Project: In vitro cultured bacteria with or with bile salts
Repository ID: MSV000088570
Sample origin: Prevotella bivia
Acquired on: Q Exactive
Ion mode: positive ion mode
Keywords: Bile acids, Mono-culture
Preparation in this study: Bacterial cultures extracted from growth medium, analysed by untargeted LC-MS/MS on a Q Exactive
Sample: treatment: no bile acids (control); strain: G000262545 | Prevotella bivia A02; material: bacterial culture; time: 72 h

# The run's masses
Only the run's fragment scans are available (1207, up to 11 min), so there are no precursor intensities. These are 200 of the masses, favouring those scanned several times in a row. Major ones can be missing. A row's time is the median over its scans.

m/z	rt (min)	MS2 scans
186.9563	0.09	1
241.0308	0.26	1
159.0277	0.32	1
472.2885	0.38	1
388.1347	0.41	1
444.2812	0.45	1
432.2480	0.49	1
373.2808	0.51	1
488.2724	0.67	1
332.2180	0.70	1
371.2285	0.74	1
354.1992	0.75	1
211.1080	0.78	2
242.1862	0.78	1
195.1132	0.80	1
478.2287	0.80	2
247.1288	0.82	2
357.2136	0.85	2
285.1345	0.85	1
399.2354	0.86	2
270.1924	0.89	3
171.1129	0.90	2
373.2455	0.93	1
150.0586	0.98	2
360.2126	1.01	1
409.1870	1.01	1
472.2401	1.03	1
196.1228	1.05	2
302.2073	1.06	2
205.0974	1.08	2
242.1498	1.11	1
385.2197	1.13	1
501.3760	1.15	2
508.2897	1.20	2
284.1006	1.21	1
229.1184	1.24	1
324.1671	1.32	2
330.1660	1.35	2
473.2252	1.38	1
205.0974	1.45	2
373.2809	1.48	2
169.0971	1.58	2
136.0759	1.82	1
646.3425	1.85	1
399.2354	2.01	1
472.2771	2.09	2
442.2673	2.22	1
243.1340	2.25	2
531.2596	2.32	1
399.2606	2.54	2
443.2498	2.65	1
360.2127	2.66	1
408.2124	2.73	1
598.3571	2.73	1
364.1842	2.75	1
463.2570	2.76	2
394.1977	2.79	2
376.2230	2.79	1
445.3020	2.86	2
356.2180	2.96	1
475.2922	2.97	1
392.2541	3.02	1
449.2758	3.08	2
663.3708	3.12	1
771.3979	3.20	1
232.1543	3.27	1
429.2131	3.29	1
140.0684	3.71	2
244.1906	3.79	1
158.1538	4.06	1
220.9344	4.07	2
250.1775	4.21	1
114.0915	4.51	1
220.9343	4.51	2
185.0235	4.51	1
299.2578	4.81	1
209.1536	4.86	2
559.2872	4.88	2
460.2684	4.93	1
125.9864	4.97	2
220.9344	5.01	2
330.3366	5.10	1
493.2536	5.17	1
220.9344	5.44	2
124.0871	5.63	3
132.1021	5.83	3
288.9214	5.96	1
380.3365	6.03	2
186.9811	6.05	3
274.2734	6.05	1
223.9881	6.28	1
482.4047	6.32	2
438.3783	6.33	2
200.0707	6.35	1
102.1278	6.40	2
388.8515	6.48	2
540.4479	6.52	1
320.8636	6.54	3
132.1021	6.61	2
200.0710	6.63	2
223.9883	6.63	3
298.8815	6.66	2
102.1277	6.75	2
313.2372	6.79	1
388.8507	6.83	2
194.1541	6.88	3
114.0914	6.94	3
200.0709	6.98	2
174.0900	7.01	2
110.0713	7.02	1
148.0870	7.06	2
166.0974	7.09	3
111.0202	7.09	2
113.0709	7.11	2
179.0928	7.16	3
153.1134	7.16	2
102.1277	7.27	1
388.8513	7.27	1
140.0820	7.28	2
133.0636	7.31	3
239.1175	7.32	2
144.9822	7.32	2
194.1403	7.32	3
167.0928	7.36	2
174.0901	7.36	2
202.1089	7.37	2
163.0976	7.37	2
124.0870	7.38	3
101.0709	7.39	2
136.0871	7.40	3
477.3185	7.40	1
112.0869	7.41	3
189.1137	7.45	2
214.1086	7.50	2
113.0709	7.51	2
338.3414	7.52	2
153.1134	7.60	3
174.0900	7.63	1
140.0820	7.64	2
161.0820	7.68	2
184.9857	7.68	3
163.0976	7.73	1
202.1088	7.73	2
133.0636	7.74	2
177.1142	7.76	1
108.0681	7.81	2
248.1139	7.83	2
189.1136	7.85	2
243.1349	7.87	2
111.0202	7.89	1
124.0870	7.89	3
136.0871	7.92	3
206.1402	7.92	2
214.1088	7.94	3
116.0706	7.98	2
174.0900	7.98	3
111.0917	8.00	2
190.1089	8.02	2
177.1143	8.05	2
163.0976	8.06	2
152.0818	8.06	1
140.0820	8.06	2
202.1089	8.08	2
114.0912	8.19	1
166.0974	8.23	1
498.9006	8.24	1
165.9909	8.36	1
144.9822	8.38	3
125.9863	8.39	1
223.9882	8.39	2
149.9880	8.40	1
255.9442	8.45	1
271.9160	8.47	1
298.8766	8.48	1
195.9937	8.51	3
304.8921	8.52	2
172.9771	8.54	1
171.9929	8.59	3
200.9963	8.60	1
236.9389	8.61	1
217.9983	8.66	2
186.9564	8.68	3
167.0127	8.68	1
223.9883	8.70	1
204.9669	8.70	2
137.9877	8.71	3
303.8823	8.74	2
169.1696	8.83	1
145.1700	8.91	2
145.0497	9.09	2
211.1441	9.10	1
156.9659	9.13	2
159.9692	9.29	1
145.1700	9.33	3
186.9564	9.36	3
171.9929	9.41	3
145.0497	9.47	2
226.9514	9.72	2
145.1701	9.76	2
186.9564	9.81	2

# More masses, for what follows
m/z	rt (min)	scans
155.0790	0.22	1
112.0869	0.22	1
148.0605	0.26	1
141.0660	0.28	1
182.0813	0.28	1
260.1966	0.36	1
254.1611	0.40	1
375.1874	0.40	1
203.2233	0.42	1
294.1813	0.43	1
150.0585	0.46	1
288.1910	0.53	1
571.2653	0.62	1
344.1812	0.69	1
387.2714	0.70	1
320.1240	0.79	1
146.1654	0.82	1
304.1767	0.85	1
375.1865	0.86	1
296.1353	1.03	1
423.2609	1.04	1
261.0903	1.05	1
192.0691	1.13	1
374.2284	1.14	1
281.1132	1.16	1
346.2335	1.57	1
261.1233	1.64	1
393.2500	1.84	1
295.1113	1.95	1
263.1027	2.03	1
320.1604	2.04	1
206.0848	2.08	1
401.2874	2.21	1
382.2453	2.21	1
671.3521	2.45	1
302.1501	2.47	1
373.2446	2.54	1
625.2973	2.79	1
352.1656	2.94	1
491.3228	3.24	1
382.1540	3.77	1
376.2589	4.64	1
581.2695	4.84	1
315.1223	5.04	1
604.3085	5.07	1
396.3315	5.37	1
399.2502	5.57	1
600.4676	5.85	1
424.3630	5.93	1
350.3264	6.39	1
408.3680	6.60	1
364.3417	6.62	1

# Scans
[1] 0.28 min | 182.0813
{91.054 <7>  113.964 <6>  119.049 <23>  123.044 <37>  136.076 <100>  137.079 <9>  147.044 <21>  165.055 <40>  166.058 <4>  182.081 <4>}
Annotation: Level 2: Tyrosine | C9H11NO3 | [M+H]+ | NC(Cc1ccc(O)cc1)C(=O)O.
Annotated peaks: 91.054: C7H7+ loss of C2H5NO3; 119.049: C8H7O+ loss of CH5NO2; 123.044: C7H7O2+ loss of C2H5NO; 136.076: C8H10NO+ loss of CH2O2; 147.044: C9H7O2+ loss of H2O + NH3; 165.055: C9H9O3+ loss of NH3; 182.081: C9H12NO3+ (precursor)

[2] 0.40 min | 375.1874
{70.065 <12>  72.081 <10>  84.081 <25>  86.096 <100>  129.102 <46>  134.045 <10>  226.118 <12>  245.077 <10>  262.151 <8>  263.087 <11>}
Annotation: [M+H]+ of C15H26N4O7; a weak lead is Ile-Glu-Asn, CCC(C)C(N)C(=O)NC(CCC(=O)O)C(=O)NC(CC(N)=O)C(=O)O or something close to it. (p = 0.51).
Annotated peaks: 70.065: C4H8N+; 72.081: C4H10N+; 84.081: C5H10N+; 86.096: C5H12N+; 129.102: C6H13N2O+; 134.045: C4H8NO4+; 226.118: C10H16N3O3+; 245.077: C9H13N2O6+; 263.087: C9H15N2O7+

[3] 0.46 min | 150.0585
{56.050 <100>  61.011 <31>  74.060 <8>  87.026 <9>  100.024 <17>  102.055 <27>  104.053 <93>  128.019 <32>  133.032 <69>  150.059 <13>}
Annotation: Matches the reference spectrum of Methionine. Formula C5H11NO2S, ion [M+H]+, structure CSCCC(N)C(=O)O.
Annotated peaks: 56.050: C3H6N+ loss of C2H6O2S; 61.011: C2H5S+ loss of C3H7NO2; 74.060: C3H8NO+ loss of C2H4OS; 87.026: C4H7S+ loss of CH5NO2; 102.055: C4H8NO2+ loss of CH4S; 104.053: C4H10NS+ loss of CH2O2; 133.032: C5H9O2S+ loss of NH3; 150.059: C5H12NO2S+ (precursor)

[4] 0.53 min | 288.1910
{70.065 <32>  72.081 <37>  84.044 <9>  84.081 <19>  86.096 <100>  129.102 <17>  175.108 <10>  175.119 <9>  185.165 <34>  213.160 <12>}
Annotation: [M+H]+ of C13H25N3O4; a weak lead is Ile-Val-Gly, CCC(C)C(N)C(=O)NC(C(=O)NCC(=O)O)C(C)C or something close to it. (p = 0.50).
Possible structures for C13H25N3O4 [M+H]+ (probability): 43% Ile-Val-Gly, CCC(C)C(N)C(=O)NC(C(=O)NCC(=O)O)C(C)C; 4% Val-Ile-Gly, CCC(C)C(NC(=O)C(N)C(C)C)C(=O)NCC(=O)O; 53% not listed
Annotated peaks: 70.065: C4H8N+; 72.081: C4H10N+; 84.044: C4H6NO+; 84.081: C5H10N+; 86.096: C5H12N+; 129.102: C6H13N2O+; 175.108: C7H15N2O3+; 185.165: C10H21N2O+; 213.160: C11H21N2O2+ loss of C2H5NO2

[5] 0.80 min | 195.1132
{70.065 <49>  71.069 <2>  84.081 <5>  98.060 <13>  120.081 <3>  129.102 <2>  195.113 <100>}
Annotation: [M+H]+ of C10H14N2O2; a weak lead is O=C1C2CCCN2C(=O)C2CCCN12 or something close to it. (p = 0.63). Likely class: Carboxylic acids and derivatives.
Annotated peaks: 70.065: C4H8N+; 84.081: C5H10N+; 98.060: C5H8NO+ loss of C5H7NO; 120.081: C8H10N+ loss of C2H5NO2; 129.102: C6H13N2O+ loss of C4H2O; 195.113: C10H15N2O2+ (precursor)

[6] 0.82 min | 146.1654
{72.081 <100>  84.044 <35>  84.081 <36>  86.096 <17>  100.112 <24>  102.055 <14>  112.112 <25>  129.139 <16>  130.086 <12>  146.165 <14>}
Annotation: Tentatively spermidine, NCCCCNCCCN (C7H19N3, [M+H]+). (p = 0.63).
Possible structures for C7H19N3 [M+H]+ (probability): 63% spermidine, NCCCCNCCCN; 37% not listed
Annotated peaks: 72.081: C4H10N+ loss of C3H10N2; 86.096: C5H12N+ loss of C2H8N2; 100.112: C6H14N+ loss of CH6N2; 129.139: C7H17N2+ loss of NH3; 146.165: C7H20N3+ (precursor)

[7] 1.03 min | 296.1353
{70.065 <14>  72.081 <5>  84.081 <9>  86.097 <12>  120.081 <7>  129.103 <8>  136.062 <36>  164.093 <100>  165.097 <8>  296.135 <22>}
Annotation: [M+H]+ of C12H17N5O4; a weak lead is N6,N6-Dimethyladenosine, CN(C)c1ncnc2c1ncn2C1OC(CO)C(O)C1O or something close to it. (p = 0.65). Likely class: Purine nucleosides.
Annotated peaks: 70.065: C4H8N+; 72.081: C4H10N+; 84.081: C5H10N+; 86.097: C5H12N+; 120.081: C8H10N+; 129.103: C6H13N2O+; 136.062: C5H6N5+; 164.093: C7H10N5+; 296.135: C12H18N5O4+ (precursor)

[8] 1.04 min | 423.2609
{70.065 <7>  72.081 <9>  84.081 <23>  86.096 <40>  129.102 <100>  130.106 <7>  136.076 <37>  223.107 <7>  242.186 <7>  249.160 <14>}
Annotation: [M+H]+ of C21H34N4O5; a weak lead is Lys-Leu-Tyr, CC(C)CC(NC(=O)C(N)CCCCN)C(=O)NC(Cc1ccc(O)cc1)C(=O)O or something close to it. (p = 0.52).
Possible structures for C21H34N4O5 [M+H]+ (probability): 24% Lys-Leu-Tyr, CC(C)CC(NC(=O)C(N)CCCCN)C(=O)NC(Cc1ccc(O)cc1)C(=O)O; 13% Lys-Ile-Tyr, CCC(C)C(NC(=O)C(N)CCCCN)C(=O)NC(Cc1ccc(O)cc1)C(=O)O; 11% Leu-Lys-Tyr, CC(C)CC(N)C(=O)NC(CCCCN)C(=O)NC(Cc1ccc(O)cc1)C(=O)O; 52% not listed
Annotated peaks: 70.065: C4H8N+; 72.081: C4H10N+; 84.081: C5H10N+; 86.096: C5H12N+; 129.102: C6H13N2O+; 136.076: C8H10NO+; 223.107: C11H15N2O3+; 242.186: C12H24N3O2+; 249.160: C14H21N2O2+

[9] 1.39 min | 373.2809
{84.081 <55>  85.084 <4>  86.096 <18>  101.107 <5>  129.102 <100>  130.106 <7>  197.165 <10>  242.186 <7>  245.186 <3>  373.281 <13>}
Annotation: [M+H]+ of C18H36N4O4; a weak lead is Leu-Lys-Leu, CC(C)CC(N)C(=O)NC(CCCCN)C(=O)NC(CC(C)C)C(=O)O or something close to it. (p = 0.52).
Annotated peaks: 84.081: C5H10N+; 86.096: C5H12N+; 101.107: C5H13N2+; 129.102: C6H13N2O+; 197.165: C11H21N2O+; 242.186: C12H24N3O2+; 373.281: C18H37N4O4+ (precursor)

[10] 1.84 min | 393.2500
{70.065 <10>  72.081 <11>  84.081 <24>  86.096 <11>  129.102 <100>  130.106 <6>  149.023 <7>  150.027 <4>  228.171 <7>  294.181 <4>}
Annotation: [M+H]+ of C20H32N4O4; a weak lead is Val-Lys-Phe, CC(C)C(N)C(=O)NC(CCCCN)C(=O)NC(Cc1ccccc1)C(=O)O or something close to it. (p = 0.61).
Annotated peaks: 70.065: C4H8N+; 72.081: C4H10N+; 84.081: C5H10N+; 86.096: C5H12N+; 129.102: C6H13N2O+; 149.023: C8H5O3+; 228.171: C11H22N3O2+; 294.181: C15H24N3O3+ loss of C5H9NO

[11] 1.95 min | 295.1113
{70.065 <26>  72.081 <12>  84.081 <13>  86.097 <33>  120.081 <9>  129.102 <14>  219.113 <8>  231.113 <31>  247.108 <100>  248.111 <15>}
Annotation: [M+H]+ of C14H18N2O3S; a weak lead is CSCCC1NC(=O)C(Cc2ccc(O)cc2)NC1=O or something close to it. (p = 0.51).
Annotated peaks: 70.065: C4H8N+; 72.081: C4H10N+; 84.081: C5H10N+; 86.097: C5H12N+; 120.081: C8H10N+; 129.102: C6H13N2O+; 219.113: C12H15N2O2+ loss of C2H4OS; 231.113: C13H15N2O2+ loss of CH4OS; 247.108: C13H15N2O3+ loss of CH4S

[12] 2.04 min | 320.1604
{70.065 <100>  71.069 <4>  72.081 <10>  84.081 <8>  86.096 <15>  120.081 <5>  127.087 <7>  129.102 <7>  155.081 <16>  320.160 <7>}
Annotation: [M+H]+ of C16H21N3O4; a weak lead is Pro-Gly-Phe, O=C(CNC(=O)C1CCCN1)NC(Cc1ccccc1)C(=O)O or something close to it. (p = 0.65).
Annotated peaks: 70.065: C4H8N+; 72.081: C4H10N+; 84.081: C5H10N+; 86.096: C5H12N+; 120.081: C8H10N+; 127.087: C6H11N2O+; 129.102: C6H13N2O+; 155.081: C7H11N2O2+; 320.160: C16H22N3O4+ (precursor)

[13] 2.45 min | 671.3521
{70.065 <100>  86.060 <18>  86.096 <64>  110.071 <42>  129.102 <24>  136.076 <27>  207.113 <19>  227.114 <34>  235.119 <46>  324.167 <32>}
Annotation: [M+H]+ of C32H46N8O8; a weak lead is Tyr-Ala-Leu-Pro-His-Ala, CC(C)CC(NC(=O)C(C)NC(=O)C(N)Cc1ccc(O)cc1)C(=O)N1CCCC1C(=O)NC(Cc1cnc[nH]1)C(=O)NC(C)C(=O)O or something close to it. (p = 0.51). Likely class: Polypeptides.
Possible structures for C32H46N8O8 [M+H]+ (probability): 24% Tyr-Ala-Leu-Pro-His-Ala, CC(C)CC(NC(=O)C(C)NC(=O)C(N)Cc1ccc(O)cc1)C(=O)N1CCCC1C(=O)NC(Cc1cnc[nH]1)C(=O)NC(C)C(=O)O; 76% not listed
Annotated peaks: 70.065: C4H8N+; 86.060: C4H8NO+; 86.096: C5H12N+; 110.071: C5H8N3+; 129.102: C6H13N2O+; 136.076: C8H10NO+; 207.113: C11H15N2O2+; 235.119: C11H15N4O2+

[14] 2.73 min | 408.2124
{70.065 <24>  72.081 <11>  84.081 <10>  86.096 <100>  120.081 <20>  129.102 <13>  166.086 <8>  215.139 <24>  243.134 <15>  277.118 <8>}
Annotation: [M+H]+ of C20H29N3O6; a weak lead is Ile-Glu-Phe, CCC(C)C(N)C(=O)NC(CCC(=O)O)C(=O)NC(Cc1ccccc1)C(=O)O or something close to it. (p = 0.52).
Possible structures for C20H29N3O6 [M+H]+ (probability): 34% Ile-Glu-Phe, CCC(C)C(N)C(=O)NC(CCC(=O)O)C(=O)NC(Cc1ccccc1)C(=O)O; 9% Leu-Glu-Phe, CC(C)CC(N)C(=O)NC(CCC(=O)O)C(=O)NC(Cc1ccccc1)C(=O)O; 4% Glu-Ile-Phe, CCC(C)C(NC(=O)C(N)CCC(=O)O)C(=O)NC(Cc1ccccc1)C(=O)O; 53% not listed
Annotated peaks: 70.065: C4H8N+; 72.081: C4H10N+; 84.081: C5H10N+; 86.096: C5H12N+; 120.081: C8H10N+; 129.102: C6H13N2O+; 166.086: C9H12NO2+; 215.139: C10H19N2O3+; 243.134: C11H19N2O4+; 277.118: C14H17N2O4+

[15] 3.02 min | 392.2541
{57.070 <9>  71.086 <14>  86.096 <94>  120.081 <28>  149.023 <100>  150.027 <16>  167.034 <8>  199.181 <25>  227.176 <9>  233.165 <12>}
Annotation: [M+H]+ of C21H33N3O4; a weak lead is Leu-Leu-Phe, CC(C)CC(N)C(=O)NC(CC(C)C)C(=O)NC(Cc1ccccc1)C(=O)O or something close to it. (p = 0.52).
Possible structures for C21H33N3O4 [M+H]+ (probability): 23% Leu-Leu-Phe, CC(C)CC(N)C(=O)NC(CC(C)C)C(=O)NC(Cc1ccccc1)C(=O)O; 10% Leu-Ile-Phe, CCC(C)C(NC(=O)C(N)CC(C)C)C(=O)NC(Cc1ccccc1)C(=O)O; 6% Ile-Leu-Phe, CCC(C)C(N)C(=O)NC(CC(C)C)C(=O)NC(Cc1ccccc1)C(=O)O; 6% Ile-Ile-Phe, CCC(C)C(N)C(=O)NC(C(=O)NC(Cc1ccccc1)C(=O)O)C(C)CC; 55% not listed
Annotated peaks: 57.070: C4H9+; 71.086: C5H11+; 86.096: C5H12N+; 120.081: C8H10N+; 149.023: C8H5O3+; 167.034: C8H7O4+; 199.181: C11H23N2O+; 227.176: C12H23N2O2+; 233.165: C14H21N2O+

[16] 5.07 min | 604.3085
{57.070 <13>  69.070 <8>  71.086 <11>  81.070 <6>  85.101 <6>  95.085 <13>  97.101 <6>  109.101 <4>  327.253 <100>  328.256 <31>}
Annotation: Probably PI 16:0, C25H47O13P, as [M+NH4]+. (p = 0.83).
Annotated peaks: 57.070: C4H9+; 69.070: C5H9+; 71.086: C5H11+; 81.070: C6H9+; 85.101: C6H13+; 95.085: C7H11+; 97.101: C7H13+; 327.253: C19H35O4+

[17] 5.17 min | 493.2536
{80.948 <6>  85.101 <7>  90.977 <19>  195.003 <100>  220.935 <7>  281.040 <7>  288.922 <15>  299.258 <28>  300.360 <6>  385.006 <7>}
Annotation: Tentatively the lipid LPG 15:0 (C21H43O9P, [M+Na]+). (p = 0.51).
Annotated peaks: 85.101: C6H13+; 195.003: C3H9NaO6P+; 281.040: C7H15NaO8P+; 299.258: C18H35O3+

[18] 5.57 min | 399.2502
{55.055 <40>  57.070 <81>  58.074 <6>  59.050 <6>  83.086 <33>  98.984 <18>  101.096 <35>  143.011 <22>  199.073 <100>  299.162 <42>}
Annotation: Tri(butoxyethyl)phosphate, CCCCOCCOP(=O)(OCCOCCCC)OCCOCCCC; C18H39O7P, [M+H]+. No standard was run. (p = 0.96).
Possible structures for C18H39O7P [M+H]+ (probability): 96% Tri(butoxyethyl)phosphate, CCCCOCCOP(=O)(OCCOCCCC)OCCOCCCC; 4% not listed
Annotated peaks: 55.055: C4H7+; 57.070: C4H9+; 59.050: C3H7O+; 83.086: C6H11+; 98.984: H4O4P+; 101.096: C6H13O+; 143.011: C2H8O5P+; 199.073: C6H16O5P+; 299.162: C12H28O6P+

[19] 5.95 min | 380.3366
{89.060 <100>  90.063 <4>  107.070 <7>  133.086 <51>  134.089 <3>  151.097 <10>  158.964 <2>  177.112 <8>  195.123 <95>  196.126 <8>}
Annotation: [M+NH4]+ of C20H42O5; a weak lead is 3,6,9,12-Tetraoxatetracosan-1-ol, CCCCCCCCCCCCOCCOCCOCCOCCO or something close to it. (p = 0.69).
Annotated peaks: 107.070: C4H11O3+; 151.097: C6H15O4+; 195.123: C8H19O5+

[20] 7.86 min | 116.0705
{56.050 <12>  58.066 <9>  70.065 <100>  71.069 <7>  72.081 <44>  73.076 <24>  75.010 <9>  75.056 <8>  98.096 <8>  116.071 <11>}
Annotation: [M+H]+ of C5H9NO2, probably Proline, O=C(O)C1CCCN1. (p = 0.71).
Possible structures for C5H9NO2 [M+H]+ (probability): 71% Proline, O=C(O)C1CCCN1; 5% 2-(prop-1-enylamino)acetic acid, CC=CNCC(=O)O; 24% not listed
Annotated peaks: 56.050: C3H6N+ loss of C2H4O2; 58.066: C3H8N+ loss of C2H2O2; 70.065: C4H8N+ pyrrolinium (proline/pyrrolidine immonium); 72.081: C4H10N+ loss of CO2; 116.071: C5H10NO2+ (precursor)

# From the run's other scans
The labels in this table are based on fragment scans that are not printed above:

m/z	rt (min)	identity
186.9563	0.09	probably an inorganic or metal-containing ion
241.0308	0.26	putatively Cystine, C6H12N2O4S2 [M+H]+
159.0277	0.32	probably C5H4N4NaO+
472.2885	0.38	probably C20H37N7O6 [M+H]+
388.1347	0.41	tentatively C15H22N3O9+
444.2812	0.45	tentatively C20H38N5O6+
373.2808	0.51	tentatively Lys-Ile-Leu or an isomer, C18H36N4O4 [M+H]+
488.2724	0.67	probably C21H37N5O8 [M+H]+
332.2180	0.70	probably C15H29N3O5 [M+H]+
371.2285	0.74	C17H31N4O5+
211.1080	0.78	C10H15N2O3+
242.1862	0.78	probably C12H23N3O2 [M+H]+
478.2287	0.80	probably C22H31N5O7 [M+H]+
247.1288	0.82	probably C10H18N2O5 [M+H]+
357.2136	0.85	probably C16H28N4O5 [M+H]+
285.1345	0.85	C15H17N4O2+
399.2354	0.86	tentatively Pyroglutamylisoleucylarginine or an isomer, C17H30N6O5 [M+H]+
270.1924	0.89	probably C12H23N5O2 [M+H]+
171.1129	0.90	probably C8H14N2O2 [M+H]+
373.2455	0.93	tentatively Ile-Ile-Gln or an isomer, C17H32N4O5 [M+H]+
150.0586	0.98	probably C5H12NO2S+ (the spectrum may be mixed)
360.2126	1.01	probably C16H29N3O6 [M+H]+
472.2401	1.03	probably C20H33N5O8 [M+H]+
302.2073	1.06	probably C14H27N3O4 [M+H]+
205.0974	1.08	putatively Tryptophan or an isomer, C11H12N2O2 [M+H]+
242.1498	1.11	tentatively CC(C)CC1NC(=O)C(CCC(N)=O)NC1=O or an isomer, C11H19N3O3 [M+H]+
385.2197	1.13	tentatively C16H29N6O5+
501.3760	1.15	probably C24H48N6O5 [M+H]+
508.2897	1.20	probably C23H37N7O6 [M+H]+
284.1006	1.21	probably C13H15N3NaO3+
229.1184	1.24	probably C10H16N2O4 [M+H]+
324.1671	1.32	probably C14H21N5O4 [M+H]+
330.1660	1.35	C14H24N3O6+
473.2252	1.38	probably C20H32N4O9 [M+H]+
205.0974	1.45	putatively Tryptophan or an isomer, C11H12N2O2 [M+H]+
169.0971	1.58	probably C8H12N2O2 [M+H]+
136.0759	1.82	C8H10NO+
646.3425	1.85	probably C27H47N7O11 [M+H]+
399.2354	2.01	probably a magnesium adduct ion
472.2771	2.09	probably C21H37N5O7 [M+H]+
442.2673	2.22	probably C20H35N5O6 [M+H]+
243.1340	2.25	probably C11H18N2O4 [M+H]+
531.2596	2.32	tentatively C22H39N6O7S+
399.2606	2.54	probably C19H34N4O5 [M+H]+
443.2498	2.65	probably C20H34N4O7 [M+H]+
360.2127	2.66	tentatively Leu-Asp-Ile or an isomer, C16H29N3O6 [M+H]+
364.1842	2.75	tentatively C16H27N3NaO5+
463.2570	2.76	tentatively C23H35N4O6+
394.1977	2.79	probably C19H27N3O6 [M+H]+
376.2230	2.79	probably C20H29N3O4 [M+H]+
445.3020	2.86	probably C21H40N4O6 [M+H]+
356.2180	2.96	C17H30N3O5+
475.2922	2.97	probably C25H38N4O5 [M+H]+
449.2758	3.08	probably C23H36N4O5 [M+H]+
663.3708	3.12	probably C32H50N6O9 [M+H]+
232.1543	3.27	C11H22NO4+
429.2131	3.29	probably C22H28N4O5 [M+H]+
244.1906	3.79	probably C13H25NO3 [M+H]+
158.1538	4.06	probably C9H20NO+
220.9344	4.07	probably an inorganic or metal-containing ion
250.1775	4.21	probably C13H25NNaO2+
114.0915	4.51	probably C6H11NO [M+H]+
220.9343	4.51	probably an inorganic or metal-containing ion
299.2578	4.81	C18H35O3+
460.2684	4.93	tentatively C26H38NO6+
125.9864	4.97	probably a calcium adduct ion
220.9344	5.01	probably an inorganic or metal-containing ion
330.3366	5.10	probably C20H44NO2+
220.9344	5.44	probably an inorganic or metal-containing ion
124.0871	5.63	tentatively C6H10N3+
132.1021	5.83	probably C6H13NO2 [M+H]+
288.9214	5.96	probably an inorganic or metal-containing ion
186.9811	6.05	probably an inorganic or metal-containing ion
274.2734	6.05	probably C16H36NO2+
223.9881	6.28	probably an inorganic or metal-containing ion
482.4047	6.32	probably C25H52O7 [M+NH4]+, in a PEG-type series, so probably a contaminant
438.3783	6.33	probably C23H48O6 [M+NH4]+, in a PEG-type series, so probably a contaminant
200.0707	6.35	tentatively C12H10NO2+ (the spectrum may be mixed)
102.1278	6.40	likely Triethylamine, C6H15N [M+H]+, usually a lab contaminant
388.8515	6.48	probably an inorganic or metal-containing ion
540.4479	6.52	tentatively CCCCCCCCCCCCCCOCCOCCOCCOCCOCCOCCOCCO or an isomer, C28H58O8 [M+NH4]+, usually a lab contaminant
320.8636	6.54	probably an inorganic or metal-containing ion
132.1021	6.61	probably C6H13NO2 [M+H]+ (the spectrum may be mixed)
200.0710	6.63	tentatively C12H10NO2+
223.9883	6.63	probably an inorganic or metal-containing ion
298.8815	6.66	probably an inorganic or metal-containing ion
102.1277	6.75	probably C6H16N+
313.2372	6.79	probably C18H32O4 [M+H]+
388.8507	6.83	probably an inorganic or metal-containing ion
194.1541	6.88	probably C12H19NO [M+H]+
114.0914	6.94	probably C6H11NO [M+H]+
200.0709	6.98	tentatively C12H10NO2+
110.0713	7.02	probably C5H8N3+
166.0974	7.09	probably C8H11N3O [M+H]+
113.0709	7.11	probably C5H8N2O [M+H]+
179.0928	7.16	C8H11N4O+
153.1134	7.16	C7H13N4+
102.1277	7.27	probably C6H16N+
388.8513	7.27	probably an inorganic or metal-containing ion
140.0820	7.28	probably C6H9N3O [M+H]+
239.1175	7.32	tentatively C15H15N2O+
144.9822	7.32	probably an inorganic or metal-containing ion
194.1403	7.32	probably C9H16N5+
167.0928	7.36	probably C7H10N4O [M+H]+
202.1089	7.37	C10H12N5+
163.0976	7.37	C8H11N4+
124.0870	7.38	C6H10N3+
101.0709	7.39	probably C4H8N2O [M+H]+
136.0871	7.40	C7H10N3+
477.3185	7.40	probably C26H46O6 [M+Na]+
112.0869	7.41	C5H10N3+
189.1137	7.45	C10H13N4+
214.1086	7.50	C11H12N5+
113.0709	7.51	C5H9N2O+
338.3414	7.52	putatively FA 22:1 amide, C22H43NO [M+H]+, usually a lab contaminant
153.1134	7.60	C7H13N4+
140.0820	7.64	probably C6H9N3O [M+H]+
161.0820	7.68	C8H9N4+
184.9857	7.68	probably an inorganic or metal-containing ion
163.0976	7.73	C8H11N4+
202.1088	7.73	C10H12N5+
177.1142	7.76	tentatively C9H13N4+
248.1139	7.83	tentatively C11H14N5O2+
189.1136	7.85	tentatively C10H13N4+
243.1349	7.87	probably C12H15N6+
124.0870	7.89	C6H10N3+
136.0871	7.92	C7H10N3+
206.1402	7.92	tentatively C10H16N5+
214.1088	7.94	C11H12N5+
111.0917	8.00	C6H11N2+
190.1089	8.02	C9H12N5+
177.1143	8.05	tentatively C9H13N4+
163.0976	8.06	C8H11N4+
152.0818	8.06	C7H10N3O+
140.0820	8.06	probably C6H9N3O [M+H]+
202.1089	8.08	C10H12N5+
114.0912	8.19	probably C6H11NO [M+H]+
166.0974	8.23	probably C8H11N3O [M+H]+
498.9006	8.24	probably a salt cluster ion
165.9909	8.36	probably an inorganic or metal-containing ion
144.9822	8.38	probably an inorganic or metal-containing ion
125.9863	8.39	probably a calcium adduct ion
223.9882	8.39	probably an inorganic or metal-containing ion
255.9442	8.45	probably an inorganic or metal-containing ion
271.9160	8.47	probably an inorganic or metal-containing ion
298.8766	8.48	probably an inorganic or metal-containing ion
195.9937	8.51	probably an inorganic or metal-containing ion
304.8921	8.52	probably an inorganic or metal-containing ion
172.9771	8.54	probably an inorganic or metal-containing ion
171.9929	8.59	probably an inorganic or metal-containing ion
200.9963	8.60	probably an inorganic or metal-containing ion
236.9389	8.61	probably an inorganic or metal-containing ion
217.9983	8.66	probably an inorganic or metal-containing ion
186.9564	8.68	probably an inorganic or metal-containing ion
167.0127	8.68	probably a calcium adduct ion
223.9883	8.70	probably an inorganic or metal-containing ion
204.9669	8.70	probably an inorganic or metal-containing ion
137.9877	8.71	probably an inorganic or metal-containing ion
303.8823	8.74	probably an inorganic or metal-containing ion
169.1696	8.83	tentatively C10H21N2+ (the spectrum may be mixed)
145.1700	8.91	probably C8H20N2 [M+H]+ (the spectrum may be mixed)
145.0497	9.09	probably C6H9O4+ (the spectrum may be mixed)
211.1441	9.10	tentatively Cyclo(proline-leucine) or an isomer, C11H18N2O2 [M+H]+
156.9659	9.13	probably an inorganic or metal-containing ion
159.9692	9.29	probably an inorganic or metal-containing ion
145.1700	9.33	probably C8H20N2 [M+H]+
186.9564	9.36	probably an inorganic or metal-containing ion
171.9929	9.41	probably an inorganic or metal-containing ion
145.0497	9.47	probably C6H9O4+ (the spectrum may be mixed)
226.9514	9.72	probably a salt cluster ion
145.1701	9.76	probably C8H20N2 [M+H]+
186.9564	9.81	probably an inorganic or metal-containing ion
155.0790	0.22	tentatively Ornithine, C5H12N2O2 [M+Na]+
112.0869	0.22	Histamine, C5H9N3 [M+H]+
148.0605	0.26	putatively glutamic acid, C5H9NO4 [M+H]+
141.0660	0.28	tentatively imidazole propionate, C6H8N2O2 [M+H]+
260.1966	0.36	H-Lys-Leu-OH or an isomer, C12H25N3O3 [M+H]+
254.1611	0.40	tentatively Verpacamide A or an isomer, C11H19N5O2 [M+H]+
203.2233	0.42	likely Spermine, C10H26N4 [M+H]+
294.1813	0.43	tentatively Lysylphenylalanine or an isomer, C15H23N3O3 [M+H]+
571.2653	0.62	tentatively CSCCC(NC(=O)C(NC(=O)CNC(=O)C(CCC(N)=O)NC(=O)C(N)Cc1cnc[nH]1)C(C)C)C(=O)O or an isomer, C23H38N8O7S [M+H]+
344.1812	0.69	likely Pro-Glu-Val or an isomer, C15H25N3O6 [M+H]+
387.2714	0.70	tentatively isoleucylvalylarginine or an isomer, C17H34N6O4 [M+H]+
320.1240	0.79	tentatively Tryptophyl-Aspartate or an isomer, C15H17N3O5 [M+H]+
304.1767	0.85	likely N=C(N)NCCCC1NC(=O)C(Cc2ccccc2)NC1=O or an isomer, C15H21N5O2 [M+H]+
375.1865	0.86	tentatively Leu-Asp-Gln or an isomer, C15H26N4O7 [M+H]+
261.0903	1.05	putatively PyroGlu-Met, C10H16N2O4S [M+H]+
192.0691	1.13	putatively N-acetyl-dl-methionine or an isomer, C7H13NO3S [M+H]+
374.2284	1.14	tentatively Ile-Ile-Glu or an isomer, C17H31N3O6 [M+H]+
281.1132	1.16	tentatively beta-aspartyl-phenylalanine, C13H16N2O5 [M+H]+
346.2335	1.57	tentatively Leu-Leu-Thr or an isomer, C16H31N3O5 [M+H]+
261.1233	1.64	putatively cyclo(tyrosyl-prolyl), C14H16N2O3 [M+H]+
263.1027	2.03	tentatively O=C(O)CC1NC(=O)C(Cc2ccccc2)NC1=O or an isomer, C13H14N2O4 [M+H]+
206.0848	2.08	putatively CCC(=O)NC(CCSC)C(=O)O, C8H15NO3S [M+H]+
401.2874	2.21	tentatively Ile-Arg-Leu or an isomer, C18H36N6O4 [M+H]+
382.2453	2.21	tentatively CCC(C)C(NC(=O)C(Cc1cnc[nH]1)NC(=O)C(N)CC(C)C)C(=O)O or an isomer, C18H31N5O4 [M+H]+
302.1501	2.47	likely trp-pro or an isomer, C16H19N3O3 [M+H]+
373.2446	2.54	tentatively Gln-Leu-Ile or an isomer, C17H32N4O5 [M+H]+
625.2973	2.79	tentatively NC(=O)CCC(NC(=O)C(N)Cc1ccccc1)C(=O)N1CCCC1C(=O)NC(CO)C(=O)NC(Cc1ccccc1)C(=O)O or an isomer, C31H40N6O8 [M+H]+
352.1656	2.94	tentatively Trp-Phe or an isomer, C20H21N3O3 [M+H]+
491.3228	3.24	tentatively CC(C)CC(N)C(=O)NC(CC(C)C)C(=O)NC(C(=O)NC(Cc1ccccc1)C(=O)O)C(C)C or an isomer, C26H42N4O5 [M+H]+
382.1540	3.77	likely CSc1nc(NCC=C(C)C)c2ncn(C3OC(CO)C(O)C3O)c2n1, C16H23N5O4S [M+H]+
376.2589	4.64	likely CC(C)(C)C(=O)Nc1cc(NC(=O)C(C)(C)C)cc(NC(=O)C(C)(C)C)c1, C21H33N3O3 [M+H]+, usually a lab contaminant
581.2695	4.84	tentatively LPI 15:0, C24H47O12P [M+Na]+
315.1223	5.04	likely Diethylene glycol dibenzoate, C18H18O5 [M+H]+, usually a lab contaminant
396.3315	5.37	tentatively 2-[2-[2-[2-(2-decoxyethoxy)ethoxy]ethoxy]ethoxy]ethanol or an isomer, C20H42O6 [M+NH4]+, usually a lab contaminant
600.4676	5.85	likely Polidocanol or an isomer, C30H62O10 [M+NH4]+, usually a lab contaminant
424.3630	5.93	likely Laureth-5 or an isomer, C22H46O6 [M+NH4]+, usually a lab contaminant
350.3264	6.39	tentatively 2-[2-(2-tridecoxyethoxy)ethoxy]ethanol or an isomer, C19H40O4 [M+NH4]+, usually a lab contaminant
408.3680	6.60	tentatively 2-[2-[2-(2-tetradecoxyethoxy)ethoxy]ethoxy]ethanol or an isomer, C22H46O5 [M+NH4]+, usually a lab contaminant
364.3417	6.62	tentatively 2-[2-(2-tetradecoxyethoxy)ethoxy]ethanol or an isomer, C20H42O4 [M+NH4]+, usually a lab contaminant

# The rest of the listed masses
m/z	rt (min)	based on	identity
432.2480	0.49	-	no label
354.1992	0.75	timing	probably [M+Na]+ of the molecule that gives 332.2180 (C15H29N3O5)
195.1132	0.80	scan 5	tentatively O=C1C2CCCN2C(=O)C2CCCN12 or an isomer, C10H14N2O2 [M+H]+
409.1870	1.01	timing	probably [2M+H]+ of the molecule that gives 205.0974 (putatively Tryptophan or an isomer)
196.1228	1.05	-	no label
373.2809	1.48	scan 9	tentatively Leu-Lys-Leu or an isomer, C18H36N4O4 [M+H]+
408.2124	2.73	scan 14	tentatively Ile-Glu-Phe or an isomer, C20H29N3O6 [M+H]+
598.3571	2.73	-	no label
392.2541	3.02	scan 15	tentatively Leu-Leu-Phe or an isomer, C21H33N3O4 [M+H]+
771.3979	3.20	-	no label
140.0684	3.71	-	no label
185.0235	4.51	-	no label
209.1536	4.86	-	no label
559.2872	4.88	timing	probably [M+H]+ of the molecule that gives 581.2695 (tentatively LPI 15:0)
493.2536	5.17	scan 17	tentatively LPG 15:0, C21H43O9P [M+Na]+
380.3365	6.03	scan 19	tentatively 3,6,9,12-Tetraoxatetracosan-1-ol or an isomer, C20H42O5 [M+NH4]+, usually a lab contaminant
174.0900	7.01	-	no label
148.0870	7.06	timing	probably [M+H-H2O]+ of the molecule that gives 166.0974 (C8H11N3O)
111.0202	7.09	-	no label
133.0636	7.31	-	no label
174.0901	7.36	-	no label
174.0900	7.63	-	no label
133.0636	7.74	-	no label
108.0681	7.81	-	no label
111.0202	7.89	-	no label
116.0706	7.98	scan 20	likely Proline, C5H9NO2 [M+H]+
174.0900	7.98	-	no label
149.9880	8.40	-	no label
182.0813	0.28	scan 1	putatively Tyrosine, C9H11NO3 [M+H]+
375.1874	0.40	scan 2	tentatively Ile-Glu-Asn or an isomer, C15H26N4O7 [M+H]+
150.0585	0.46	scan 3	putatively Methionine, C5H11NO2S [M+H]+
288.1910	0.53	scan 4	tentatively Ile-Val-Gly or an isomer, C13H25N3O4 [M+H]+
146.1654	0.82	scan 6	tentatively spermidine, C7H19N3 [M+H]+
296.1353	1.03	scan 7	tentatively N6,N6-Dimethyladenosine or an isomer, C12H17N5O4 [M+H]+
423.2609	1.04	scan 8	tentatively Lys-Leu-Tyr or an isomer, C21H34N4O5 [M+H]+
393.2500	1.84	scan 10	tentatively Val-Lys-Phe or an isomer, C20H32N4O4 [M+H]+
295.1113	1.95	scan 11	tentatively CSCCC1NC(=O)C(Cc2ccc(O)cc2)NC1=O or an isomer, C14H18N2O3S [M+H]+
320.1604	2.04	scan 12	tentatively Pro-Gly-Phe or an isomer, C16H21N3O4 [M+H]+
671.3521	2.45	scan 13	tentatively Tyr-Ala-Leu-Pro-His-Ala or an isomer, C32H46N8O8 [M+H]+
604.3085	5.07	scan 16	likely PI 16:0, C25H47O13P [M+NH4]+
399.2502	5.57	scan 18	Tri(butoxyethyl)phosphate, C18H39O7P [M+H]+, usually a lab contaminant

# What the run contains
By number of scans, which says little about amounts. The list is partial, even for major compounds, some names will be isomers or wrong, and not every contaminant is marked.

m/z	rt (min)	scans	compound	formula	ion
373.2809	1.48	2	tentatively Leu-Lys-Leu or an isomer	C18H36N4O4	[M+H]+
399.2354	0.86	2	tentatively Pyroglutamylisoleucylarginine or an isomer	C17H30N6O5	[M+H]+
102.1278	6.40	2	likely Triethylamine, usually a lab contaminant	C6H15N	[M+H]+
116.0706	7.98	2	likely Proline	C5H9NO2	[M+H]+
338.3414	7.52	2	putatively FA 22:1 amide, usually a lab contaminant	C22H43NO	[M+H]+
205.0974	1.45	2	putatively Tryptophan or an isomer	C11H12N2O2	[M+H]+
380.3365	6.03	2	tentatively 3,6,9,12-Tetraoxatetracosan-1-ol or an isomer, usually a lab contaminant	C20H42O5	[M+NH4]+
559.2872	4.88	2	tentatively LPI 15:0	C24H47O12P	probably [M+H]+
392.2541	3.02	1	tentatively Leu-Leu-Phe or an isomer	C21H33N3O4	[M+H]+
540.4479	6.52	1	tentatively CCCCCCCCCCCCCCOCCOCCOCCOCCOCCOCCOCCO or an isomer, usually a lab contaminant	C28H58O8	[M+NH4]+
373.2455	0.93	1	tentatively Ile-Ile-Gln or an isomer	C17H32N4O5	[M+H]+
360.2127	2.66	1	tentatively Leu-Asp-Ile or an isomer	C16H29N3O6	[M+H]+
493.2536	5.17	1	tentatively LPG 15:0	C21H43O9P	[M+Na]+
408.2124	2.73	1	tentatively Ile-Glu-Phe or an isomer	C20H29N3O6	[M+H]+
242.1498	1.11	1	tentatively CC(C)CC1NC(=O)C(CCC(N)=O)NC1=O or an isomer	C11H19N3O3	[M+H]+
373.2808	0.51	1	tentatively Lys-Ile-Leu or an isomer	C18H36N4O4	[M+H]+
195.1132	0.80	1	tentatively O=C1C2CCCN2C(=O)C2CCCN12 or an isomer	C10H14N2O2	[M+H]+
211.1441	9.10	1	tentatively Cyclo(proline-leucine) or an isomer	C11H18N2O2	[M+H]+
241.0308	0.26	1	putatively Cystine	C6H12N2O4S2	[M+H]+
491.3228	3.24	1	tentatively CC(C)CC(N)C(=O)NC(CC(C)C)C(=O)NC(C(=O)NC(Cc1ccccc1)C(=O)O)C(C)C or an isomer	C26H42N4O5	[M+H]+
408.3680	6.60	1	tentatively 2-[2-[2-(2-tetradecoxyethoxy)ethoxy]ethoxy]ethanol or an isomer, usually a lab contaminant	C22H46O5	[M+NH4]+
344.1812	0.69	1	likely Pro-Glu-Val or an isomer	C15H25N3O6	[M+H]+
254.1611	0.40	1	tentatively Verpacamide A or an isomer	C11H19N5O2	[M+H]+
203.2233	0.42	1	likely Spermine	C10H26N4	[M+H]+
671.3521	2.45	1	tentatively Tyr-Ala-Leu-Pro-His-Ala or an isomer	C32H46N8O8	[M+H]+
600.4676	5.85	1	likely Polidocanol or an isomer, usually a lab contaminant	C30H62O10	[M+NH4]+
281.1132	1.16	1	tentatively beta-aspartyl-phenylalanine	C13H16N2O5	[M+H]+
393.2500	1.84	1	tentatively Val-Lys-Phe or an isomer	C20H32N4O4	[M+H]+
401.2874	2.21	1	tentatively Ile-Arg-Leu or an isomer	C18H36N6O4	[M+H]+
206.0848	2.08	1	putatively CCC(=O)NC(CCSC)C(=O)O	C8H15NO3S	[M+H]+
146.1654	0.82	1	tentatively spermidine	C7H19N3	[M+H]+
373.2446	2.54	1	tentatively Gln-Leu-Ile or an isomer	C17H32N4O5	[M+H]+
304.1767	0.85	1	likely N=C(N)NCCCC1NC(=O)C(Cc2ccccc2)NC1=O or an isomer	C15H21N5O2	[M+H]+
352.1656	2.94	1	tentatively Trp-Phe or an isomer	C20H21N3O3	[M+H]+
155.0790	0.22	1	tentatively Ornithine	C5H12N2O2	[M+Na]+
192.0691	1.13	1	putatively N-acetyl-dl-methionine or an isomer	C7H13NO3S	[M+H]+
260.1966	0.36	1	H-Lys-Leu-OH or an isomer	C12H25N3O3	[M+H]+
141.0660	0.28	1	tentatively imidazole propionate	C6H8N2O2	[M+H]+
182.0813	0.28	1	putatively Tyrosine	C9H11NO3	[M+H]+
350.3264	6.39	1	tentatively 2-[2-(2-tridecoxyethoxy)ethoxy]ethanol or an isomer, usually a lab contaminant	C19H40O4	[M+NH4]+
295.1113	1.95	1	tentatively CSCCC1NC(=O)C(Cc2ccc(O)cc2)NC1=O or an isomer	C14H18N2O3S	[M+H]+
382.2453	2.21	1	tentatively CCC(C)C(NC(=O)C(Cc1cnc[nH]1)NC(=O)C(N)CC(C)C)C(=O)O or an isomer	C18H31N5O4	[M+H]+
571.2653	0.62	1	tentatively CSCCC(NC(=O)C(NC(=O)CNC(=O)C(CCC(N)=O)NC(=O)C(N)Cc1cnc[nH]1)C(C)C)C(=O)O or an isomer	C23H38N8O7S	[M+H]+
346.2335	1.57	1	tentatively Leu-Leu-Thr or an isomer	C16H31N3O5	[M+H]+
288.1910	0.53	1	tentatively Ile-Val-Gly or an isomer	C13H25N3O4	[M+H]+
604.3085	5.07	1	likely PI 16:0	C25H47O13P	[M+NH4]+
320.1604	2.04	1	tentatively Pro-Gly-Phe or an isomer	C16H21N3O4	[M+H]+
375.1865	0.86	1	tentatively Leu-Asp-Gln or an isomer	C15H26N4O7	[M+H]+
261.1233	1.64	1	putatively cyclo(tyrosyl-prolyl)	C14H16N2O3	[M+H]+
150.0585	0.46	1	putatively Methionine	C5H11NO2S	[M+H]+
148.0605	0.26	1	putatively glutamic acid	C5H9NO4	[M+H]+
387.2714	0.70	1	tentatively isoleucylvalylarginine or an isomer	C17H34N6O4	[M+H]+
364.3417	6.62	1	tentatively 2-[2-(2-tetradecoxyethoxy)ethoxy]ethanol or an isomer, usually a lab contaminant	C20H42O4	[M+NH4]+
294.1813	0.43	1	tentatively Lysylphenylalanine or an isomer	C15H23N3O3	[M+H]+
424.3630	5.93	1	likely Laureth-5 or an isomer, usually a lab contaminant	C22H46O6	[M+NH4]+
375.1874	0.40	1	tentatively Ile-Glu-Asn or an isomer	C15H26N4O7	[M+H]+
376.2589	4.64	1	likely CC(C)(C)C(=O)Nc1cc(NC(=O)C(C)(C)C)cc(NC(=O)C(C)(C)C)c1, usually a lab contaminant	C21H33N3O3	[M+H]+
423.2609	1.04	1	tentatively Lys-Leu-Tyr or an isomer	C21H34N4O5	[M+H]+
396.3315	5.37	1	tentatively 2-[2-[2-[2-(2-decoxyethoxy)ethoxy]ethoxy]ethoxy]ethanol or an isomer, usually a lab contaminant	C20H42O6	[M+NH4]+
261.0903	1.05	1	putatively PyroGlu-Met	C10H16N2O4S	[M+H]+
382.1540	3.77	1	likely CSc1nc(NCC=C(C)C)c2ncn(C3OC(CO)C(O)C3O)c2n1	C16H23N5O4S	[M+H]+
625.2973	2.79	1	tentatively NC(=O)CCC(NC(=O)C(N)Cc1ccccc1)C(=O)N1CCCC1C(=O)NC(CO)C(=O)NC(Cc1ccccc1)C(=O)O or an isomer	C31H40N6O8	[M+H]+
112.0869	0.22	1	Histamine	C5H9N3	[M+H]+
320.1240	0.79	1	tentatively Tryptophyl-Aspartate or an isomer	C15H17N3O5	[M+H]+
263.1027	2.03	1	tentatively O=C(O)CC1NC(=O)C(Cc2ccccc2)NC1=O or an isomer	C13H14N2O4	[M+H]+
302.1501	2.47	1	likely trp-pro or an isomer	C16H19N3O3	[M+H]+
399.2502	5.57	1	Tri(butoxyethyl)phosphate, usually a lab contaminant	C18H39O7P	[M+H]+
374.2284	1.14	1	tentatively Ile-Ile-Glu or an isomer	C17H31N3O6	[M+H]+
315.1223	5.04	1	likely Diethylene glycol dibenzoate, usually a lab contaminant	C18H18O5	[M+H]+
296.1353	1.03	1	tentatively N6,N6-Dimethyladenosine or an isomer	C12H17N5O4	[M+H]+